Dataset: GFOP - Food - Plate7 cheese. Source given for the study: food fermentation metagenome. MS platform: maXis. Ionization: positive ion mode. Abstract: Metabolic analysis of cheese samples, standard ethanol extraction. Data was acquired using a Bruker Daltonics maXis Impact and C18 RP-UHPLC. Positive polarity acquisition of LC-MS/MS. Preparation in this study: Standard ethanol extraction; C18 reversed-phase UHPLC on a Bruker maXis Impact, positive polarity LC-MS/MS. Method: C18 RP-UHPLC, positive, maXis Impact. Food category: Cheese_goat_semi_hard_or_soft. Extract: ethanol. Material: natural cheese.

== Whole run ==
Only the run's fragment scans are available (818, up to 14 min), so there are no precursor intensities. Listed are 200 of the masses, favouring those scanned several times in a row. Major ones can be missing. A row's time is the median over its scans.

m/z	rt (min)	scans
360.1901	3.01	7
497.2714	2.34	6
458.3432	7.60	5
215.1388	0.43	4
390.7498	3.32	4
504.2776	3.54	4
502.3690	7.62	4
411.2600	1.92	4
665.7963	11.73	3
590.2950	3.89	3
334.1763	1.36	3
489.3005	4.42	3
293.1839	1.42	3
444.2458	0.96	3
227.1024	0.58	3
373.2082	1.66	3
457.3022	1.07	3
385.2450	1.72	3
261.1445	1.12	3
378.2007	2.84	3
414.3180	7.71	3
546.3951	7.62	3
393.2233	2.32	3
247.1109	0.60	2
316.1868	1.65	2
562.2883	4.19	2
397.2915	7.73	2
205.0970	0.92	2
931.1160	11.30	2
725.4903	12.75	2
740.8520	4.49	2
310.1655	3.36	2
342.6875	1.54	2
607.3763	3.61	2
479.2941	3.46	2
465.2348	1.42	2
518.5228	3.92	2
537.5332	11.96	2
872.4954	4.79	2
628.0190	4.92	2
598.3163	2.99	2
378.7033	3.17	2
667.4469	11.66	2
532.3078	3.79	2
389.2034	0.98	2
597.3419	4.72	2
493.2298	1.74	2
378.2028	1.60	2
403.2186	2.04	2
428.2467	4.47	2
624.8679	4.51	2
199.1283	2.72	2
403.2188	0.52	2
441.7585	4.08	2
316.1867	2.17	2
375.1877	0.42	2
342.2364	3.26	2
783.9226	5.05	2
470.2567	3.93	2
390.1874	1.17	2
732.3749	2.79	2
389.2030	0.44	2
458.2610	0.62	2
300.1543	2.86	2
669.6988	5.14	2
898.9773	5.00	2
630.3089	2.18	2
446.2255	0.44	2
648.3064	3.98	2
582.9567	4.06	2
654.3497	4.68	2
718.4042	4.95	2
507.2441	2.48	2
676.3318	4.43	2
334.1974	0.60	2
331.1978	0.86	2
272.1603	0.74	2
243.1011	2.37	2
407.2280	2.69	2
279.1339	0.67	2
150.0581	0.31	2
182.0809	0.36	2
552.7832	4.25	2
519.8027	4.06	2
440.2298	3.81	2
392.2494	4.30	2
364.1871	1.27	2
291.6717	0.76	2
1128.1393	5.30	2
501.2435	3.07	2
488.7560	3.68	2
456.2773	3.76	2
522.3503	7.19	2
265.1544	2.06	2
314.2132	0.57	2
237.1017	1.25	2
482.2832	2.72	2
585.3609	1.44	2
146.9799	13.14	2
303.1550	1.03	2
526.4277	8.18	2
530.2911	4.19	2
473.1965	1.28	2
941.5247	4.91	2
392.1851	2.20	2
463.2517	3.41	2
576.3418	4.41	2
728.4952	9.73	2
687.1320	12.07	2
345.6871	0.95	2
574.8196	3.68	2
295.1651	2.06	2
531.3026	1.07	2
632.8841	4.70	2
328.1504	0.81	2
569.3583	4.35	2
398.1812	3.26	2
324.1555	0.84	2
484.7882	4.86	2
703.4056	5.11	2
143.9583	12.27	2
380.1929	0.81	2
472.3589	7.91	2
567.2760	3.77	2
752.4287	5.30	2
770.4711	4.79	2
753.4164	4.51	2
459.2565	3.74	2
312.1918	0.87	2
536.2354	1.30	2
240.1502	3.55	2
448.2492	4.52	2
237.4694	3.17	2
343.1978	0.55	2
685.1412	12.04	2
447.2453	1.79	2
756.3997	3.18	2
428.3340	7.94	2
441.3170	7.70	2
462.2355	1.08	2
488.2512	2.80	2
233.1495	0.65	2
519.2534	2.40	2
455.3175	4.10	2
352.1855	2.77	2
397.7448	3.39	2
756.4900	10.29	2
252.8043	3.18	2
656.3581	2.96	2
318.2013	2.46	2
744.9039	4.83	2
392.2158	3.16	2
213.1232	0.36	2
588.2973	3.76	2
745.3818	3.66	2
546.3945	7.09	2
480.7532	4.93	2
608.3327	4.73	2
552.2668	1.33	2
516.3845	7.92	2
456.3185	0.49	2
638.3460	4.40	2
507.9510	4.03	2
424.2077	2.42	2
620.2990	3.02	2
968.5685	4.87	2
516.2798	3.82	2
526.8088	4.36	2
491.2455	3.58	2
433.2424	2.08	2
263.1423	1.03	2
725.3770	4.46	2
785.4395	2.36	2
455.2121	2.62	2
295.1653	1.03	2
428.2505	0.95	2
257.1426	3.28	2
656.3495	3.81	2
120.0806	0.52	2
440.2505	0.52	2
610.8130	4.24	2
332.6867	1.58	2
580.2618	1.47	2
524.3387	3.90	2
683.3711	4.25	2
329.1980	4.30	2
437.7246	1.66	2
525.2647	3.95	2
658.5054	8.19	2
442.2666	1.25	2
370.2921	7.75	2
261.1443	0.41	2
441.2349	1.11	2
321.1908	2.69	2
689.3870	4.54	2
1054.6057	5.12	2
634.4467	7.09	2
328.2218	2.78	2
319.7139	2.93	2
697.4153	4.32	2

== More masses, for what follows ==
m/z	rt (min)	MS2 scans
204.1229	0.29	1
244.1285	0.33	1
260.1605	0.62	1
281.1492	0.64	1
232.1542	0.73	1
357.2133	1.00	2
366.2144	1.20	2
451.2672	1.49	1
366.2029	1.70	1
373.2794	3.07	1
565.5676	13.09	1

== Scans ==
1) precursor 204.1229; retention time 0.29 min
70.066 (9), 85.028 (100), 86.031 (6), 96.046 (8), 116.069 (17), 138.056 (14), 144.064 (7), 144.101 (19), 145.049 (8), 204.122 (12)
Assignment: [M]+ of C9H18NO4; best candidate, uncertain: Acetylcarnitine, CC(=O)OC(CC(=O)O)C[N+](C)(C)C. The call may need more than this one scan. Confidence 0.66.
Annotated peaks: 70.066 = C4H8N+; 85.028 = C4H5O2+; 144.101 = C7H14NO2+; 145.049 = C6H9O4+; 204.122 = C9H18NO4+ precursor
Chance of each structure for C9H18NO4 [M]+: Acetylcarnitine, CC(=O)OC(CC(=O)O)C[N+](C)(C)C, p=66%; not listed, p=34%

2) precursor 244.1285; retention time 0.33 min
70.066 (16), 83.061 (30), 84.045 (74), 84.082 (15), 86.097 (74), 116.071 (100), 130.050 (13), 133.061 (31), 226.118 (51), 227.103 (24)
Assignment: Tentatively glutaminylproline, NC(=O)CCC(N)C(=O)N1CCCC1C(=O)O or a related isomer (C10H17N3O4, [M+H]+). Confidence 0.55. Likely class: Carboxylic acids and derivatives.
Annotated peaks: 83.061 = C4H7N2+; 84.045 = C4H6NO+; 86.097 = C5H12N+; 116.071 = C5H10NO2+; 130.050 = C5H8NO3+; 133.061 = C4H9N2O3+; 226.118 = C10H16N3O3+

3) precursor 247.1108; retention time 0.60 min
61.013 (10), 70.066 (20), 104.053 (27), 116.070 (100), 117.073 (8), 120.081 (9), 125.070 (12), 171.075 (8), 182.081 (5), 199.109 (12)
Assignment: [M+H]+ of C10H18N2O3S; probably Methionylproline, CSCCC(N)C(=O)N1CCCC1C(=O)O or a near isomer. Confidence 0.75.
Annotated peaks: 104.053 = C4H10NS+; 116.070 = C5H10NO2+; 120.081 = C8H10N+; 125.070 = C6H9N2O+; 171.075 = C7H11N2O3+; 182.081 = C9H12NO3+

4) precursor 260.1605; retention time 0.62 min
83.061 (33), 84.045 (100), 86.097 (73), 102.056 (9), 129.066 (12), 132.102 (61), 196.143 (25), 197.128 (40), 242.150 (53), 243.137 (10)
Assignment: Tentatively Gln-Leu, CC(C)CC(NC(=O)C(N)CCC(N)=O)C(=O)O or a related isomer (C11H21N3O4, [M+H]+). Confidence 0.55. Likely class: Carboxylic acids and derivatives.
Annotated peaks: 84.045 = C4H6NO+; 86.097 = C5H12N+; 102.056 = C4H8NO2+; 129.066 = C5H9N2O2+; 132.102 = C6H14NO2+; 197.128 = C10H17N2O2+; 242.150 = C11H20N3O3+

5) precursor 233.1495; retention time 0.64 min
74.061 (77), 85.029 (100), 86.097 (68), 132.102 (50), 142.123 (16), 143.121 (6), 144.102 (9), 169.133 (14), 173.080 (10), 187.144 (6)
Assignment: Tentatively Threonylleucine, CC(C)CC(NC(=O)C(N)C(C)O)C(=O)O or a related isomer (C10H20N2O4, [M+H]+). Confidence 0.62. Likely class: Carboxylic acids and derivatives.
Annotated peaks: 85.029 = C4H5O2+; 86.097 = C5H12N+; 132.102 = C6H14NO2+; 142.123 = C8H16NO+; 144.102 = C7H14NO2+; 169.133 = C9H17N2O+; 173.080 = C8H13O4+; 187.144 = C9H19N2O2+
Chance of each structure for C10H20N2O4 [M+H]+: Threonylleucine, CC(C)CC(NC(=O)C(N)C(C)O)C(=O)O, p=49%; Thr-Ile, CCC(C)C(NC(=O)C(N)C(C)O)C(=O)O, p=7%; not listed, p=44%

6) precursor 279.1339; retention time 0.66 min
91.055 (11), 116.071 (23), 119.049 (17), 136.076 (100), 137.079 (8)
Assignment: Neutral formula C14H18N2O4 ([M+H]+); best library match tyrosyl-proline, SMILES NC(Cc1ccc(O)cc1)C(=O)N1CCCC1C(=O)O.
Annotated peaks: 91.055 = C7H7+ benzyl/tropylium; 116.071 = C5H10NO2+; 119.049 = C8H7O+; 136.076 = C8H10NO+ tyrosine immonium

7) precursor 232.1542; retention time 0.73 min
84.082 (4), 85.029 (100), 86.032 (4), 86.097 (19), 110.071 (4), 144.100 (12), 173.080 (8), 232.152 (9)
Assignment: [M+H]+ of CAR 4:0, C11H21NO4 (rule-based lipid annotation).
Annotated peaks: 85.029 = C4H5O2+; 86.097 = C5H12N+; 173.080 = C8H13O4+; 232.152 = C11H22NO4+ precursor

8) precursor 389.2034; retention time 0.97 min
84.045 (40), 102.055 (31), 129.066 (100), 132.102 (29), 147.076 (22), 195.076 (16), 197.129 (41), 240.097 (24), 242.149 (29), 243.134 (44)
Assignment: Tentatively Glu-Gln-Leu, CC(C)CC(NC(=O)C(CCC(N)=O)NC(=O)C(N)CCC(=O)O)C(=O)O or a related isomer (C16H28N4O7, [M+H]+). Confidence 0.51.
Annotated peaks: 84.045 = C4H6NO+; 102.055 = C4H8NO2+; 129.066 = C5H9N2O2+; 132.102 = C6H14NO2+; 147.076 = C5H11N2O3+; 195.076 = C9H11N2O3+; 197.129 = C10H17N2O2+; 240.097 = C10H14N3O4+; 242.149 = C11H20N3O3+; 243.134 = C11H19N2O4+
Chance of each structure for C16H28N4O7 [M+H]+: Glu-Gln-Leu, CC(C)CC(NC(=O)C(CCC(N)=O)NC(=O)C(N)CCC(=O)O)C(=O)O, p=24%; Glu-Gln-Ile, CCC(C)C(NC(=O)C(CCC(N)=O)NC(=O)C(N)CCC(=O)O)C(=O)O, p=6%; Gln-Glu-Leu, CC(C)CC(NC(=O)C(CCC(=O)O)NC(=O)C(N)CCC(N)=O)C(=O)O, p=3%; not listed, p=67%

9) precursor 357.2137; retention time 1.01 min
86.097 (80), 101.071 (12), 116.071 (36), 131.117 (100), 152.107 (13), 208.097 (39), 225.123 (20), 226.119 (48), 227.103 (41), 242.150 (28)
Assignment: Tentatively Ile-Gln-Pro, CCC(C)C(N)C(=O)NC(CCC(N)=O)C(=O)N1CCCC1C(=O)O or a related isomer (C16H28N4O5, [M+H]+). Confidence 0.51. Likely class: Carboxylic acids and derivatives.
Annotated peaks: 86.097 = C5H12N+; 101.071 = C4H9N2O+; 116.071 = C5H10NO2+; 131.117 = C6H15N2O+; 152.107 = C9H14NO+; 208.097 = C11H14NO3+; 225.123 = C11H17N2O3+; 226.119 = C12H18O4+•; 227.103 = C10H15N2O4+; 242.150 = C11H20N3O3+

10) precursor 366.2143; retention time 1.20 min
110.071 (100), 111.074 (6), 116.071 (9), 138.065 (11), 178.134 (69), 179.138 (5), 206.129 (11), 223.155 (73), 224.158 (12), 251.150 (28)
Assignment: Tentatively CC(C)CC(NC(=O)C(N)Cc1cnc[nH]1)C(=O)N1CCCC1C(=O)O or a related isomer (C17H27N5O4, [M+H]+). Confidence 0.53.
Annotated peaks: 110.071 = C5H8N3+; 116.071 = C5H10NO2+; 138.065 = C6H8N3O+; 178.134 = C10H16N3+; 206.129 = C11H16N3O+; 223.155 = C11H19N4O+; 251.150 = C12H19N4O2+
Chance of each structure for C17H27N5O4 [M+H]+: CC(C)CC(NC(=O)C(N)Cc1cnc[nH]1)C(=O)N1CCCC1C(=O)O, p=26%; CCC(C)C(NC(=O)C(N)Cc1cnc[nH]1)C(=O)N1CCCC1C(=O)O, p=16%; not listed, p=58%

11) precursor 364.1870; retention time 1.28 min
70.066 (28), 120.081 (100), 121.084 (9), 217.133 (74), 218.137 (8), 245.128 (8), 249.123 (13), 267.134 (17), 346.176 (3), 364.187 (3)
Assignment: Tentatively Pro-Phe-Thr, CC(O)C(NC(=O)C(Cc1ccccc1)NC(=O)C1CCCN1)C(=O)O or a related isomer (C18H25N3O5, [M+H]+). Confidence 0.51.
Annotated peaks: 120.081 = C8H10N+; 217.133 = C13H17N2O+; 245.128 = C14H17N2O2+; 249.123 = C13H17N2O3+; 267.134 = C13H19N2O4+; 364.187 = C18H26N3O5+ precursor
Chance of each structure for C18H25N3O5 [M+H]+: Pro-Phe-Thr, CC(O)C(NC(=O)C(Cc1ccccc1)NC(=O)C1CCCN1)C(=O)O, p=38%; not listed, p=62%

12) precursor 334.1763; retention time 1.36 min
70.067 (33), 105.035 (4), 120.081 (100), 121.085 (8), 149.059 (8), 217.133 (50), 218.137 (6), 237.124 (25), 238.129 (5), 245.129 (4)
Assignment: Tentatively Pro-Phe-Ala, CC(NC(=O)C(Cc1ccccc1)NC(=O)C1CCCN1)C(=O)O or a related isomer (C17H23N3O4, [M+H]+). Confidence 0.51.
Annotated peaks: 120.081 = C8H10N+; 149.059 = C9H9O2+; 217.133 = C13H17N2O+; 237.124 = C12H17N2O3+
Chance of each structure for C17H23N3O4 [M+H]+: Pro-Phe-Ala, CC(NC(=O)C(Cc1ccccc1)NC(=O)C1CCCN1)C(=O)O, p=39%; not listed, p=61%

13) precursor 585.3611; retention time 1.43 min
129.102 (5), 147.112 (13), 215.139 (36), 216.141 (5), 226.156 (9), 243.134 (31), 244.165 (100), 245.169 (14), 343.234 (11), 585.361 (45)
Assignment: Tentatively CCC(C)C(NC(=O)C(N)CCC(=O)O)C(=O)NC(C(=O)N1CCCC1C(=O)NC(CCCCN)C(=O)O)C(C)C or a related isomer (C27H48N6O8, [M+H]+). Confidence 0.52.
Annotated peaks: 129.102 = C6H13N2O+; 147.112 = C6H15N2O2+; 215.139 = C10H19N2O3+; 244.165 = C11H22N3O3+; 343.234 = C16H31N4O4+; 585.361 = C27H49N6O8+ precursor
Chance of each structure for C27H48N6O8 [M+H]+: CCC(C)C(NC(=O)C(N)CCC(=O)O)C(=O)NC(C(=O)N1CCCC1C(=O)NC(CCCCN)C(=O)O)C(C)C, p=21%; not listed, p=79%

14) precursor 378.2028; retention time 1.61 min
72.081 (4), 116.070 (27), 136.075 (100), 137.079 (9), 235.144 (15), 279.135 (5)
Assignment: [M+H]+ of C19H27N3O5; probably Tyr-Val-Pro, CC(C)C(NC(=O)C(N)Cc1ccc(O)cc1)C(=O)N1CCCC1C(=O)O or a near isomer. Confidence 0.79. Likely class: Carboxylic acids and derivatives.
Annotated peaks: 116.070 = C5H10NO2+; 136.075 = C8H10NO+; 235.144 = C13H19N2O2+

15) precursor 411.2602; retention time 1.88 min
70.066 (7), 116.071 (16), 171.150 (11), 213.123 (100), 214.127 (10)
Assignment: [M+H]+ of C20H34N4O5; probably CC(C)C(N)C(=O)NC(C(=O)N1CCCC1C(=O)N1CCCC1C(=O)O)C(C)C or a near isomer. Confidence 0.78.
Annotated peaks: 70.066 = C4H8N+; 116.071 = C5H10NO2+; 213.123 = C10H17N2O3+

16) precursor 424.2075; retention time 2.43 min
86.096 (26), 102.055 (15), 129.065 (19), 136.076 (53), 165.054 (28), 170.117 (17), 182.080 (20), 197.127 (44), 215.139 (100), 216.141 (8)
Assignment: Tentatively Glu-Leu-Tyr, CC(C)CC(NC(=O)C(N)CCC(=O)O)C(=O)NC(Cc1ccc(O)cc1)C(=O)O or a related isomer (C20H29N3O7, [M+H]+). Confidence 0.52.
Annotated peaks: 86.096 = C5H12N+; 102.055 = C4H8NO2+; 136.076 = C8H10NO+; 165.054 = C9H9O3+; 170.117 = C9H16NO2+; 182.080 = C9H12NO3+; 215.139 = C10H19N2O3+
Chance of each structure for C20H29N3O7 [M+H]+: Glu-Leu-Tyr, CC(C)CC(NC(=O)C(N)CCC(=O)O)C(=O)NC(Cc1ccc(O)cc1)C(=O)O, p=8%; Glu-Ile-Tyr, CCC(C)C(NC(=O)C(N)CCC(=O)O)C(=O)NC(Cc1ccc(O)cc1)C(=O)O, p=5%; not listed, p=87%

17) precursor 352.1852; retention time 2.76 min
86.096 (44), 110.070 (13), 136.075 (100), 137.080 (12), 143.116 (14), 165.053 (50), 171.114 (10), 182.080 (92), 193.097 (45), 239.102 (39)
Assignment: Tentatively Leu-Gly-Tyr, CC(C)CC(N)C(=O)NCC(=O)NC(Cc1ccc(O)cc1)C(=O)O or a related isomer (C17H25N3O5, [M+H]+). Confidence 0.51. Likely class: Polypeptides.
Annotated peaks: 86.096 = C5H12N+; 136.075 = C8H10NO+; 165.053 = C7H7N3O2+•; 182.080 = C9H12NO3+; 193.097 = C10H13N2O2+; 239.102 = C11H15N2O4+

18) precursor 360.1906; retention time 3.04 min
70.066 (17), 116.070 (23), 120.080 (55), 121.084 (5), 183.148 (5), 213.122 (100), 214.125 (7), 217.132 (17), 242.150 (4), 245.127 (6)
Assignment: [M+H]+ of C19H25N3O4; probably Phe-Pro-Pro, NC(Cc1ccccc1)C(=O)N1CCCC1C(=O)N1CCCC1C(=O)O or a near isomer. Confidence 0.74.
Annotated peaks: 70.066 = C4H8N+; 116.070 = C5H10NO2+; 120.080 = C8H10N+; 183.148 = C10H19N2O+; 213.122 = C10H17N2O3+; 217.132 = C13H17N2O+; 242.150 = C11H20N3O3+

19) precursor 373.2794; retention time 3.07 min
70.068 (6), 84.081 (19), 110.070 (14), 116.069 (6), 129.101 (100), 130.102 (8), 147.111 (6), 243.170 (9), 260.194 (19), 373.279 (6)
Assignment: Tentatively Lys-Ile-Leu, CCC(C)C(NC(=O)C(N)CCCCN)C(=O)NC(CC(C)C)C(=O)O or a related isomer (C18H36N4O4, [M+H]+). Confidence 0.52. Likely class: Polypeptides.
Annotated peaks: 84.081 = C5H10N+; 110.070 = C5H8N3+; 129.101 = C6H13N2O+; 243.170 = C12H23N2O3+; 373.279 = C18H37N4O4+ precursor

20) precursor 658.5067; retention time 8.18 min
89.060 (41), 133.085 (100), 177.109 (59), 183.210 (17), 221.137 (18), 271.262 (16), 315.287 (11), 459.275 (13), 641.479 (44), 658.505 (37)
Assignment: Tentatively C13-Alcohol-10-ethoxylate, CCCCCCCCCCCCCOCCOCCOCCOCCOCCOCCOCCOCCOCCOCCO or a related isomer (C33H68O11, [M+NH4]+). Confidence 0.52. Likely class: Organooxygen compounds.
Annotated peaks: 89.060 = C4H9O2+; 133.085 = C6H13O3+; 183.210 = C13H27+; 221.137 = C10H21O5+; 271.262 = C17H35O2+; 658.505 = C33H72NO11+ precursor
Chance of each structure for C33H68O11 [M+NH4]+: C13-Alcohol-10-ethoxylate, CCCCCCCCCCCCCOCCOCCOCCOCCOCCOCCOCCOCCOCCOCCO, p=40%; CC(C)CCCCCCCCCCOCCOCCOCCOCCOCCOCCOCCOCCOCCOCCO, p=7%; not listed, p=53%

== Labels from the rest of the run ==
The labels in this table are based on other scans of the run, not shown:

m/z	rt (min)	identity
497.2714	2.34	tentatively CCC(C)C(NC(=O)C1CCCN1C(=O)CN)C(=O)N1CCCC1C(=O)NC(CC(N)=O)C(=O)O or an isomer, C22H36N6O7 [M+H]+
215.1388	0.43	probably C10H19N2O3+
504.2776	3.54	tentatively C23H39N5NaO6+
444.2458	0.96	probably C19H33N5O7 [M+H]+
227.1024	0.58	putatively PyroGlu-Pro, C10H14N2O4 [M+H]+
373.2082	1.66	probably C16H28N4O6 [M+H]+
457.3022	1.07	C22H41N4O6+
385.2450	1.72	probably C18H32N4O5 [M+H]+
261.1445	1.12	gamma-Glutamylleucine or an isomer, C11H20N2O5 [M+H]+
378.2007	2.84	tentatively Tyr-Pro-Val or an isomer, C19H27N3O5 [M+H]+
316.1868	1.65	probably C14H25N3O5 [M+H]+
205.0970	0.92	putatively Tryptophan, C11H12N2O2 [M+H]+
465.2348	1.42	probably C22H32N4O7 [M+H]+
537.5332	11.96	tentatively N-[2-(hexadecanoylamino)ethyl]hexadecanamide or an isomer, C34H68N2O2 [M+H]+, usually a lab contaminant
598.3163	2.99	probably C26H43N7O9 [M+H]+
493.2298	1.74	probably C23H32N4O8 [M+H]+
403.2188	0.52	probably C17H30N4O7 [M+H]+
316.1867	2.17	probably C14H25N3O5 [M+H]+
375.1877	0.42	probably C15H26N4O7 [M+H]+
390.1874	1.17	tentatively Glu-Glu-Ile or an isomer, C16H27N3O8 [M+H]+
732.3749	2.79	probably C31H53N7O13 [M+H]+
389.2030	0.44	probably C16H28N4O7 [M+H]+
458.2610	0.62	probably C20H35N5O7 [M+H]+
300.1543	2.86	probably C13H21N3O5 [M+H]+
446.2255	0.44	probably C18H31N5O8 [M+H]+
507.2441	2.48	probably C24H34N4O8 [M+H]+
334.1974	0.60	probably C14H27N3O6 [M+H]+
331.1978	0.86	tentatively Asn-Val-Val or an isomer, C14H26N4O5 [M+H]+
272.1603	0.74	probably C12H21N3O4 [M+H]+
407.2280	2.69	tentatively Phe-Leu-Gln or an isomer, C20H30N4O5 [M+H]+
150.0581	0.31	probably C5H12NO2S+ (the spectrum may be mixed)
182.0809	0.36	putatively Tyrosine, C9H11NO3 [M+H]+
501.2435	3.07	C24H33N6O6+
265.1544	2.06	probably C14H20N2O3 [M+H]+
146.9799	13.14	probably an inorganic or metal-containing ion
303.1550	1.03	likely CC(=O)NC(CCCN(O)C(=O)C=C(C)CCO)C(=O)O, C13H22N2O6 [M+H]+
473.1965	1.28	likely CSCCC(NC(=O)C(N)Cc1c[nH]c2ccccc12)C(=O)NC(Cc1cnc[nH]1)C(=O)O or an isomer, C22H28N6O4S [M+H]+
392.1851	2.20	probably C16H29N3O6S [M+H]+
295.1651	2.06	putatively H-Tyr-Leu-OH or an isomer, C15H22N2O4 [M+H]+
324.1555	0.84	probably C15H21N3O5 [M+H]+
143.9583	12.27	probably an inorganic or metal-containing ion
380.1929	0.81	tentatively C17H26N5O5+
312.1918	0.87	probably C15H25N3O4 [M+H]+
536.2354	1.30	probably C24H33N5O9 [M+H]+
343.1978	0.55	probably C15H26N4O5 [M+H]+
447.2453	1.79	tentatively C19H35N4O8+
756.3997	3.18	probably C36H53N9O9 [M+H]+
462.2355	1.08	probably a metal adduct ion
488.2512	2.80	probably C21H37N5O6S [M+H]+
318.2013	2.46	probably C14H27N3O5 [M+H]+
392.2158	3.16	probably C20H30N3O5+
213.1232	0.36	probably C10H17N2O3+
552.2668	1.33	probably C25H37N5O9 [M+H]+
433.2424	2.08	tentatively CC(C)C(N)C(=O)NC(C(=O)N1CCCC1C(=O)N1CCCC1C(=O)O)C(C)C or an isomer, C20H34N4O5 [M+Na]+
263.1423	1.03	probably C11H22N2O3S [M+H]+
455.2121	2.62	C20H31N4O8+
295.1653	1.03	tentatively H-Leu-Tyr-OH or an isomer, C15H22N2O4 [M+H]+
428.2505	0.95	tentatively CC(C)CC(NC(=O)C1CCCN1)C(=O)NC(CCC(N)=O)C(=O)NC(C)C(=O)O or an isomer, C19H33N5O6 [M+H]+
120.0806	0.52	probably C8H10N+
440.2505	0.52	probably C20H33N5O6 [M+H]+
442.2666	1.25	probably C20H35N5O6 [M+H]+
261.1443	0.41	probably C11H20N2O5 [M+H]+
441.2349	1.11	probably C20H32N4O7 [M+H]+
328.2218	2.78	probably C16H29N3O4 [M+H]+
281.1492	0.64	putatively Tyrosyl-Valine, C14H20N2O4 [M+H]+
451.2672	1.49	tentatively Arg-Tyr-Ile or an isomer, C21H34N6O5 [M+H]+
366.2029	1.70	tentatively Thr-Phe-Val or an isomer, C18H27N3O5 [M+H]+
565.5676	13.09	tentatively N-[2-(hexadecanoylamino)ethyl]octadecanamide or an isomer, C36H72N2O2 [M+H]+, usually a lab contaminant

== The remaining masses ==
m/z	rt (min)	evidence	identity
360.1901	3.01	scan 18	likely Phe-Pro-Pro or an isomer, C19H25N3O4 [M+H]+
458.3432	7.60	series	probably a PEG-type polymer or detergent, one of a series with steps of C2H4O
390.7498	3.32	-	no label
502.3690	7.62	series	probably a PEG-type polymer or detergent, one of a series with steps of C2H4O
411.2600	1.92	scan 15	likely CC(C)C(N)C(=O)NC(C(=O)N1CCCC1C(=O)N1CCCC1C(=O)O)C(C)C or an isomer, C20H34N4O5 [M+H]+
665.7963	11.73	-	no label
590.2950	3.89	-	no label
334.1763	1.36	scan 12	tentatively Pro-Phe-Ala or an isomer, C17H23N3O4 [M+H]+
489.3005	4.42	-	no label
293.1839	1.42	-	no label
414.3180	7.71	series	probably a PEG-type polymer or detergent, one of a series with steps of C2H4O
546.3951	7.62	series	probably a PEG-type polymer or detergent, one of a series with steps of C2H4O
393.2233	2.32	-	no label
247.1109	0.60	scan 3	likely Methionylproline or an isomer, C10H18N2O3S [M+H]+
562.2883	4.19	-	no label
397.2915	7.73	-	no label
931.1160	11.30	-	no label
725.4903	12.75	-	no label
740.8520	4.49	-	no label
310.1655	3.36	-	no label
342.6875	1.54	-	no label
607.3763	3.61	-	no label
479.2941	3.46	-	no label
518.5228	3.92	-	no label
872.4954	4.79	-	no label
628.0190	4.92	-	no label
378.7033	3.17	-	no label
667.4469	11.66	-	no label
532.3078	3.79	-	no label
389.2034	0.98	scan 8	tentatively Glu-Gln-Leu or an isomer, C16H28N4O7 [M+H]+
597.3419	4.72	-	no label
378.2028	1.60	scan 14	likely Tyr-Val-Pro or an isomer, C19H27N3O5 [M+H]+
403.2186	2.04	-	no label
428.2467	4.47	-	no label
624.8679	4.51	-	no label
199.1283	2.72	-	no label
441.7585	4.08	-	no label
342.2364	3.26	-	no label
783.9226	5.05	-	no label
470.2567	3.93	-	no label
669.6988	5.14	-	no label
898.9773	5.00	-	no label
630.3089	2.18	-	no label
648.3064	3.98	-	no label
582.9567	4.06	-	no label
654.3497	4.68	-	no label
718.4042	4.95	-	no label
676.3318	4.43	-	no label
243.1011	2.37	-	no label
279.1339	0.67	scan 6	putatively tyrosyl-proline, C14H18N2O4 [M+H]+
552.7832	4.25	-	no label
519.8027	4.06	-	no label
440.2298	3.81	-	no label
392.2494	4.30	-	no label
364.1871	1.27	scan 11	tentatively Pro-Phe-Thr or an isomer, C18H25N3O5 [M+H]+
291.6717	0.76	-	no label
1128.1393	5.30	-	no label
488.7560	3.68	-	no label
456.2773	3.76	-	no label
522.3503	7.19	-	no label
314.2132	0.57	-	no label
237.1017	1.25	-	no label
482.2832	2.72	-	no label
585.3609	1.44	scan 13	tentatively CCC(C)C(NC(=O)C(N)CCC(=O)O)C(=O)NC(C(=O)N1CCCC1C(=O)NC(CCCCN)C(=O)O)C(C)C or an isomer, C27H48N6O8 [M+H]+
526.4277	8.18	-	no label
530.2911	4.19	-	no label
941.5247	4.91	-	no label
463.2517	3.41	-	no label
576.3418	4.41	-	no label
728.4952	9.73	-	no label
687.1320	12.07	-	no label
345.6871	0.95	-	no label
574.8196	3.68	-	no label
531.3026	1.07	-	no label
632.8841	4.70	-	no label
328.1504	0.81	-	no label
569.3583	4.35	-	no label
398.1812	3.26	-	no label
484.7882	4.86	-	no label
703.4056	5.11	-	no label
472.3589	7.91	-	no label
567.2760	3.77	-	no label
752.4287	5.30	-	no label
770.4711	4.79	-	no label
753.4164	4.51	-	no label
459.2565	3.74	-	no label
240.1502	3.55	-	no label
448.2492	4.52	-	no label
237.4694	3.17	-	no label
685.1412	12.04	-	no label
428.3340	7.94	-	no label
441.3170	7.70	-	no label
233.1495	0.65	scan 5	tentatively Threonylleucine or an isomer, C10H20N2O4 [M+H]+
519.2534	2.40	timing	probably [M+Na]+ of the molecule that gives 497.2714 (C22H36N6O7)
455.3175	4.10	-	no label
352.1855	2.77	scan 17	tentatively Leu-Gly-Tyr or an isomer, C17H25N3O5 [M+H]+
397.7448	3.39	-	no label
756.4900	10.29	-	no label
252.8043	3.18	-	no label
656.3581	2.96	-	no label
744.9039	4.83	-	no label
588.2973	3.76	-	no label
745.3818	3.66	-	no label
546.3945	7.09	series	probably a PEG-type polymer or detergent, one of a series with steps of C2H4O
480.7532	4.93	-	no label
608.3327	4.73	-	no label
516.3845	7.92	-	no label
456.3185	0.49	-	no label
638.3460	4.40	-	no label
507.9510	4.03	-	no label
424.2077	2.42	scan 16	tentatively Glu-Leu-Tyr or an isomer, C20H29N3O7 [M+H]+
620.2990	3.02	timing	probably [M+Na]+ of the molecule that gives 598.3163 (C26H43N7O9)
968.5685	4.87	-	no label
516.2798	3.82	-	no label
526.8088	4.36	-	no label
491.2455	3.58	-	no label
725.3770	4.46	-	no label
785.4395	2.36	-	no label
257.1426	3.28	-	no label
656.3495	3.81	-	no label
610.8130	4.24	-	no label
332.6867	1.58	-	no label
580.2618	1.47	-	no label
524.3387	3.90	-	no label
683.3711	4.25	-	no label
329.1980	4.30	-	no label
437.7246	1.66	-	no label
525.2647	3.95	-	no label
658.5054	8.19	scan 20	tentatively C13-Alcohol-10-ethoxylate or an isomer, C33H68O11 [M+NH4]+, usually a lab contaminant
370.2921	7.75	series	probably a PEG-type polymer or detergent, one of a series with steps of C2H4O
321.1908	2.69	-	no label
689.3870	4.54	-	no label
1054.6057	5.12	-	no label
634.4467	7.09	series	probably a PEG-type polymer or detergent, one of a series with steps of C2H4O
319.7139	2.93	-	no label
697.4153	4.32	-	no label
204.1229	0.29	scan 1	tentatively Acetylcarnitine, C9H18NO4 [M]+
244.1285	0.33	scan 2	tentatively glutaminylproline or an isomer, C10H17N3O4 [M+H]+
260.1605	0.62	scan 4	tentatively Gln-Leu or an isomer, C11H21N3O4 [M+H]+
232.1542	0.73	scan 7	CAR 4:0, C11H21NO4 [M+H]+
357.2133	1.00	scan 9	tentatively Ile-Gln-Pro or an isomer, C16H28N4O5 [M+H]+
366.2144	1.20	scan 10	tentatively CC(C)CC(NC(=O)C(N)Cc1cnc[nH]1)C(=O)N1CCCC1C(=O)O or an isomer, C17H27N5O4 [M+H]+
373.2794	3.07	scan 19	tentatively Lys-Ile-Leu or an isomer, C18H36N4O4 [M+H]+

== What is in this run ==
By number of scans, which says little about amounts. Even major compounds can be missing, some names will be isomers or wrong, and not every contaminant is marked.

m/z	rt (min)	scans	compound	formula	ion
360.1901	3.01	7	likely Phe-Pro-Pro or an isomer	C19H25N3O4	[M+H]+
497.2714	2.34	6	tentatively CCC(C)C(NC(=O)C1CCCN1C(=O)CN)C(=O)N1CCCC1C(=O)NC(CC(N)=O)C(=O)O or an isomer	C22H36N6O7	[M+H]+
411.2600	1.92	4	likely CC(C)C(N)C(=O)NC(C(=O)N1CCCC1C(=O)N1CCCC1C(=O)O)C(C)C or an isomer	C20H34N4O5	[M+H]+
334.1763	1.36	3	tentatively Pro-Phe-Ala or an isomer	C17H23N3O4	[M+H]+
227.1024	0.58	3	putatively PyroGlu-Pro	C10H14N2O4	[M+H]+
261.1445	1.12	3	gamma-Glutamylleucine or an isomer	C11H20N2O5	[M+H]+
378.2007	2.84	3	tentatively Tyr-Pro-Val or an isomer	C19H27N3O5	[M+H]+
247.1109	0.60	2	likely Methionylproline or an isomer	C10H18N2O3S	[M+H]+
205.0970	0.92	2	putatively Tryptophan	C11H12N2O2	[M+H]+
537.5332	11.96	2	tentatively N-[2-(hexadecanoylamino)ethyl]hexadecanamide or an isomer, usually a lab contaminant	C34H68N2O2	[M+H]+
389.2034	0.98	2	tentatively Glu-Gln-Leu or an isomer	C16H28N4O7	[M+H]+
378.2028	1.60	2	likely Tyr-Val-Pro or an isomer	C19H27N3O5	[M+H]+
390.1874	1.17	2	tentatively Glu-Glu-Ile or an isomer	C16H27N3O8	[M+H]+
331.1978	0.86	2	tentatively Asn-Val-Val or an isomer	C14H26N4O5	[M+H]+
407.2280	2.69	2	tentatively Phe-Leu-Gln or an isomer	C20H30N4O5	[M+H]+
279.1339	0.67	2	putatively tyrosyl-proline	C14H18N2O4	[M+H]+
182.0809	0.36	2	putatively Tyrosine	C9H11NO3	[M+H]+
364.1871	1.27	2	tentatively Pro-Phe-Thr or an isomer	C18H25N3O5	[M+H]+
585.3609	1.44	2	tentatively CCC(C)C(NC(=O)C(N)CCC(=O)O)C(=O)NC(C(=O)N1CCCC1C(=O)NC(CCCCN)C(=O)O)C(C)C or an isomer	C27H48N6O8	[M+H]+
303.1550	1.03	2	likely CC(=O)NC(CCCN(O)C(=O)C=C(C)CCO)C(=O)O	C13H22N2O6	[M+H]+
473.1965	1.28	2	likely CSCCC(NC(=O)C(N)Cc1c[nH]c2ccccc12)C(=O)NC(Cc1cnc[nH]1)C(=O)O or an isomer	C22H28N6O4S	[M+H]+
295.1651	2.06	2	putatively H-Tyr-Leu-OH or an isomer	C15H22N2O4	[M+H]+
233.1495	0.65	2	tentatively Threonylleucine or an isomer	C10H20N2O4	[M+H]+
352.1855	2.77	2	tentatively Leu-Gly-Tyr or an isomer	C17H25N3O5	[M+H]+
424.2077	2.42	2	tentatively Glu-Leu-Tyr or an isomer	C20H29N3O7	[M+H]+
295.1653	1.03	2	tentatively H-Leu-Tyr-OH or an isomer	C15H22N2O4	[M+H]+
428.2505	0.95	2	tentatively CC(C)CC(NC(=O)C1CCCN1)C(=O)NC(CCC(N)=O)C(=O)NC(C)C(=O)O or an isomer	C19H33N5O6	[M+H]+
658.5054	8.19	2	tentatively C13-Alcohol-10-ethoxylate or an isomer, usually a lab contaminant	C33H68O11	[M+NH4]+
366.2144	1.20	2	tentatively CC(C)CC(NC(=O)C(N)Cc1cnc[nH]1)C(=O)N1CCCC1C(=O)O or an isomer	C17H27N5O4	[M+H]+
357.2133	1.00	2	tentatively Ile-Gln-Pro or an isomer	C16H28N4O5	[M+H]+
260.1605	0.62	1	tentatively Gln-Leu or an isomer	C11H21N3O4	[M+H]+
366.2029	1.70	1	tentatively Thr-Phe-Val or an isomer	C18H27N3O5	[M+H]+
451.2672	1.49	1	tentatively Arg-Tyr-Ile or an isomer	C21H34N6O5	[M+H]+
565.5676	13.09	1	tentatively N-[2-(hexadecanoylamino)ethyl]octadecanamide or an isomer, usually a lab contaminant	C36H72N2O2	[M+H]+
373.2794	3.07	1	tentatively Lys-Ile-Leu or an isomer	C18H36N4O4	[M+H]+
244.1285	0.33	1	tentatively glutaminylproline or an isomer	C10H17N3O4	[M+H]+
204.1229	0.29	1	tentatively Acetylcarnitine	C9H18NO4	[M]+
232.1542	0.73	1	CAR 4:0	C11H21NO4	[M+H]+
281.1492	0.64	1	putatively Tyrosyl-Valine	C14H20N2O4	[M+H]+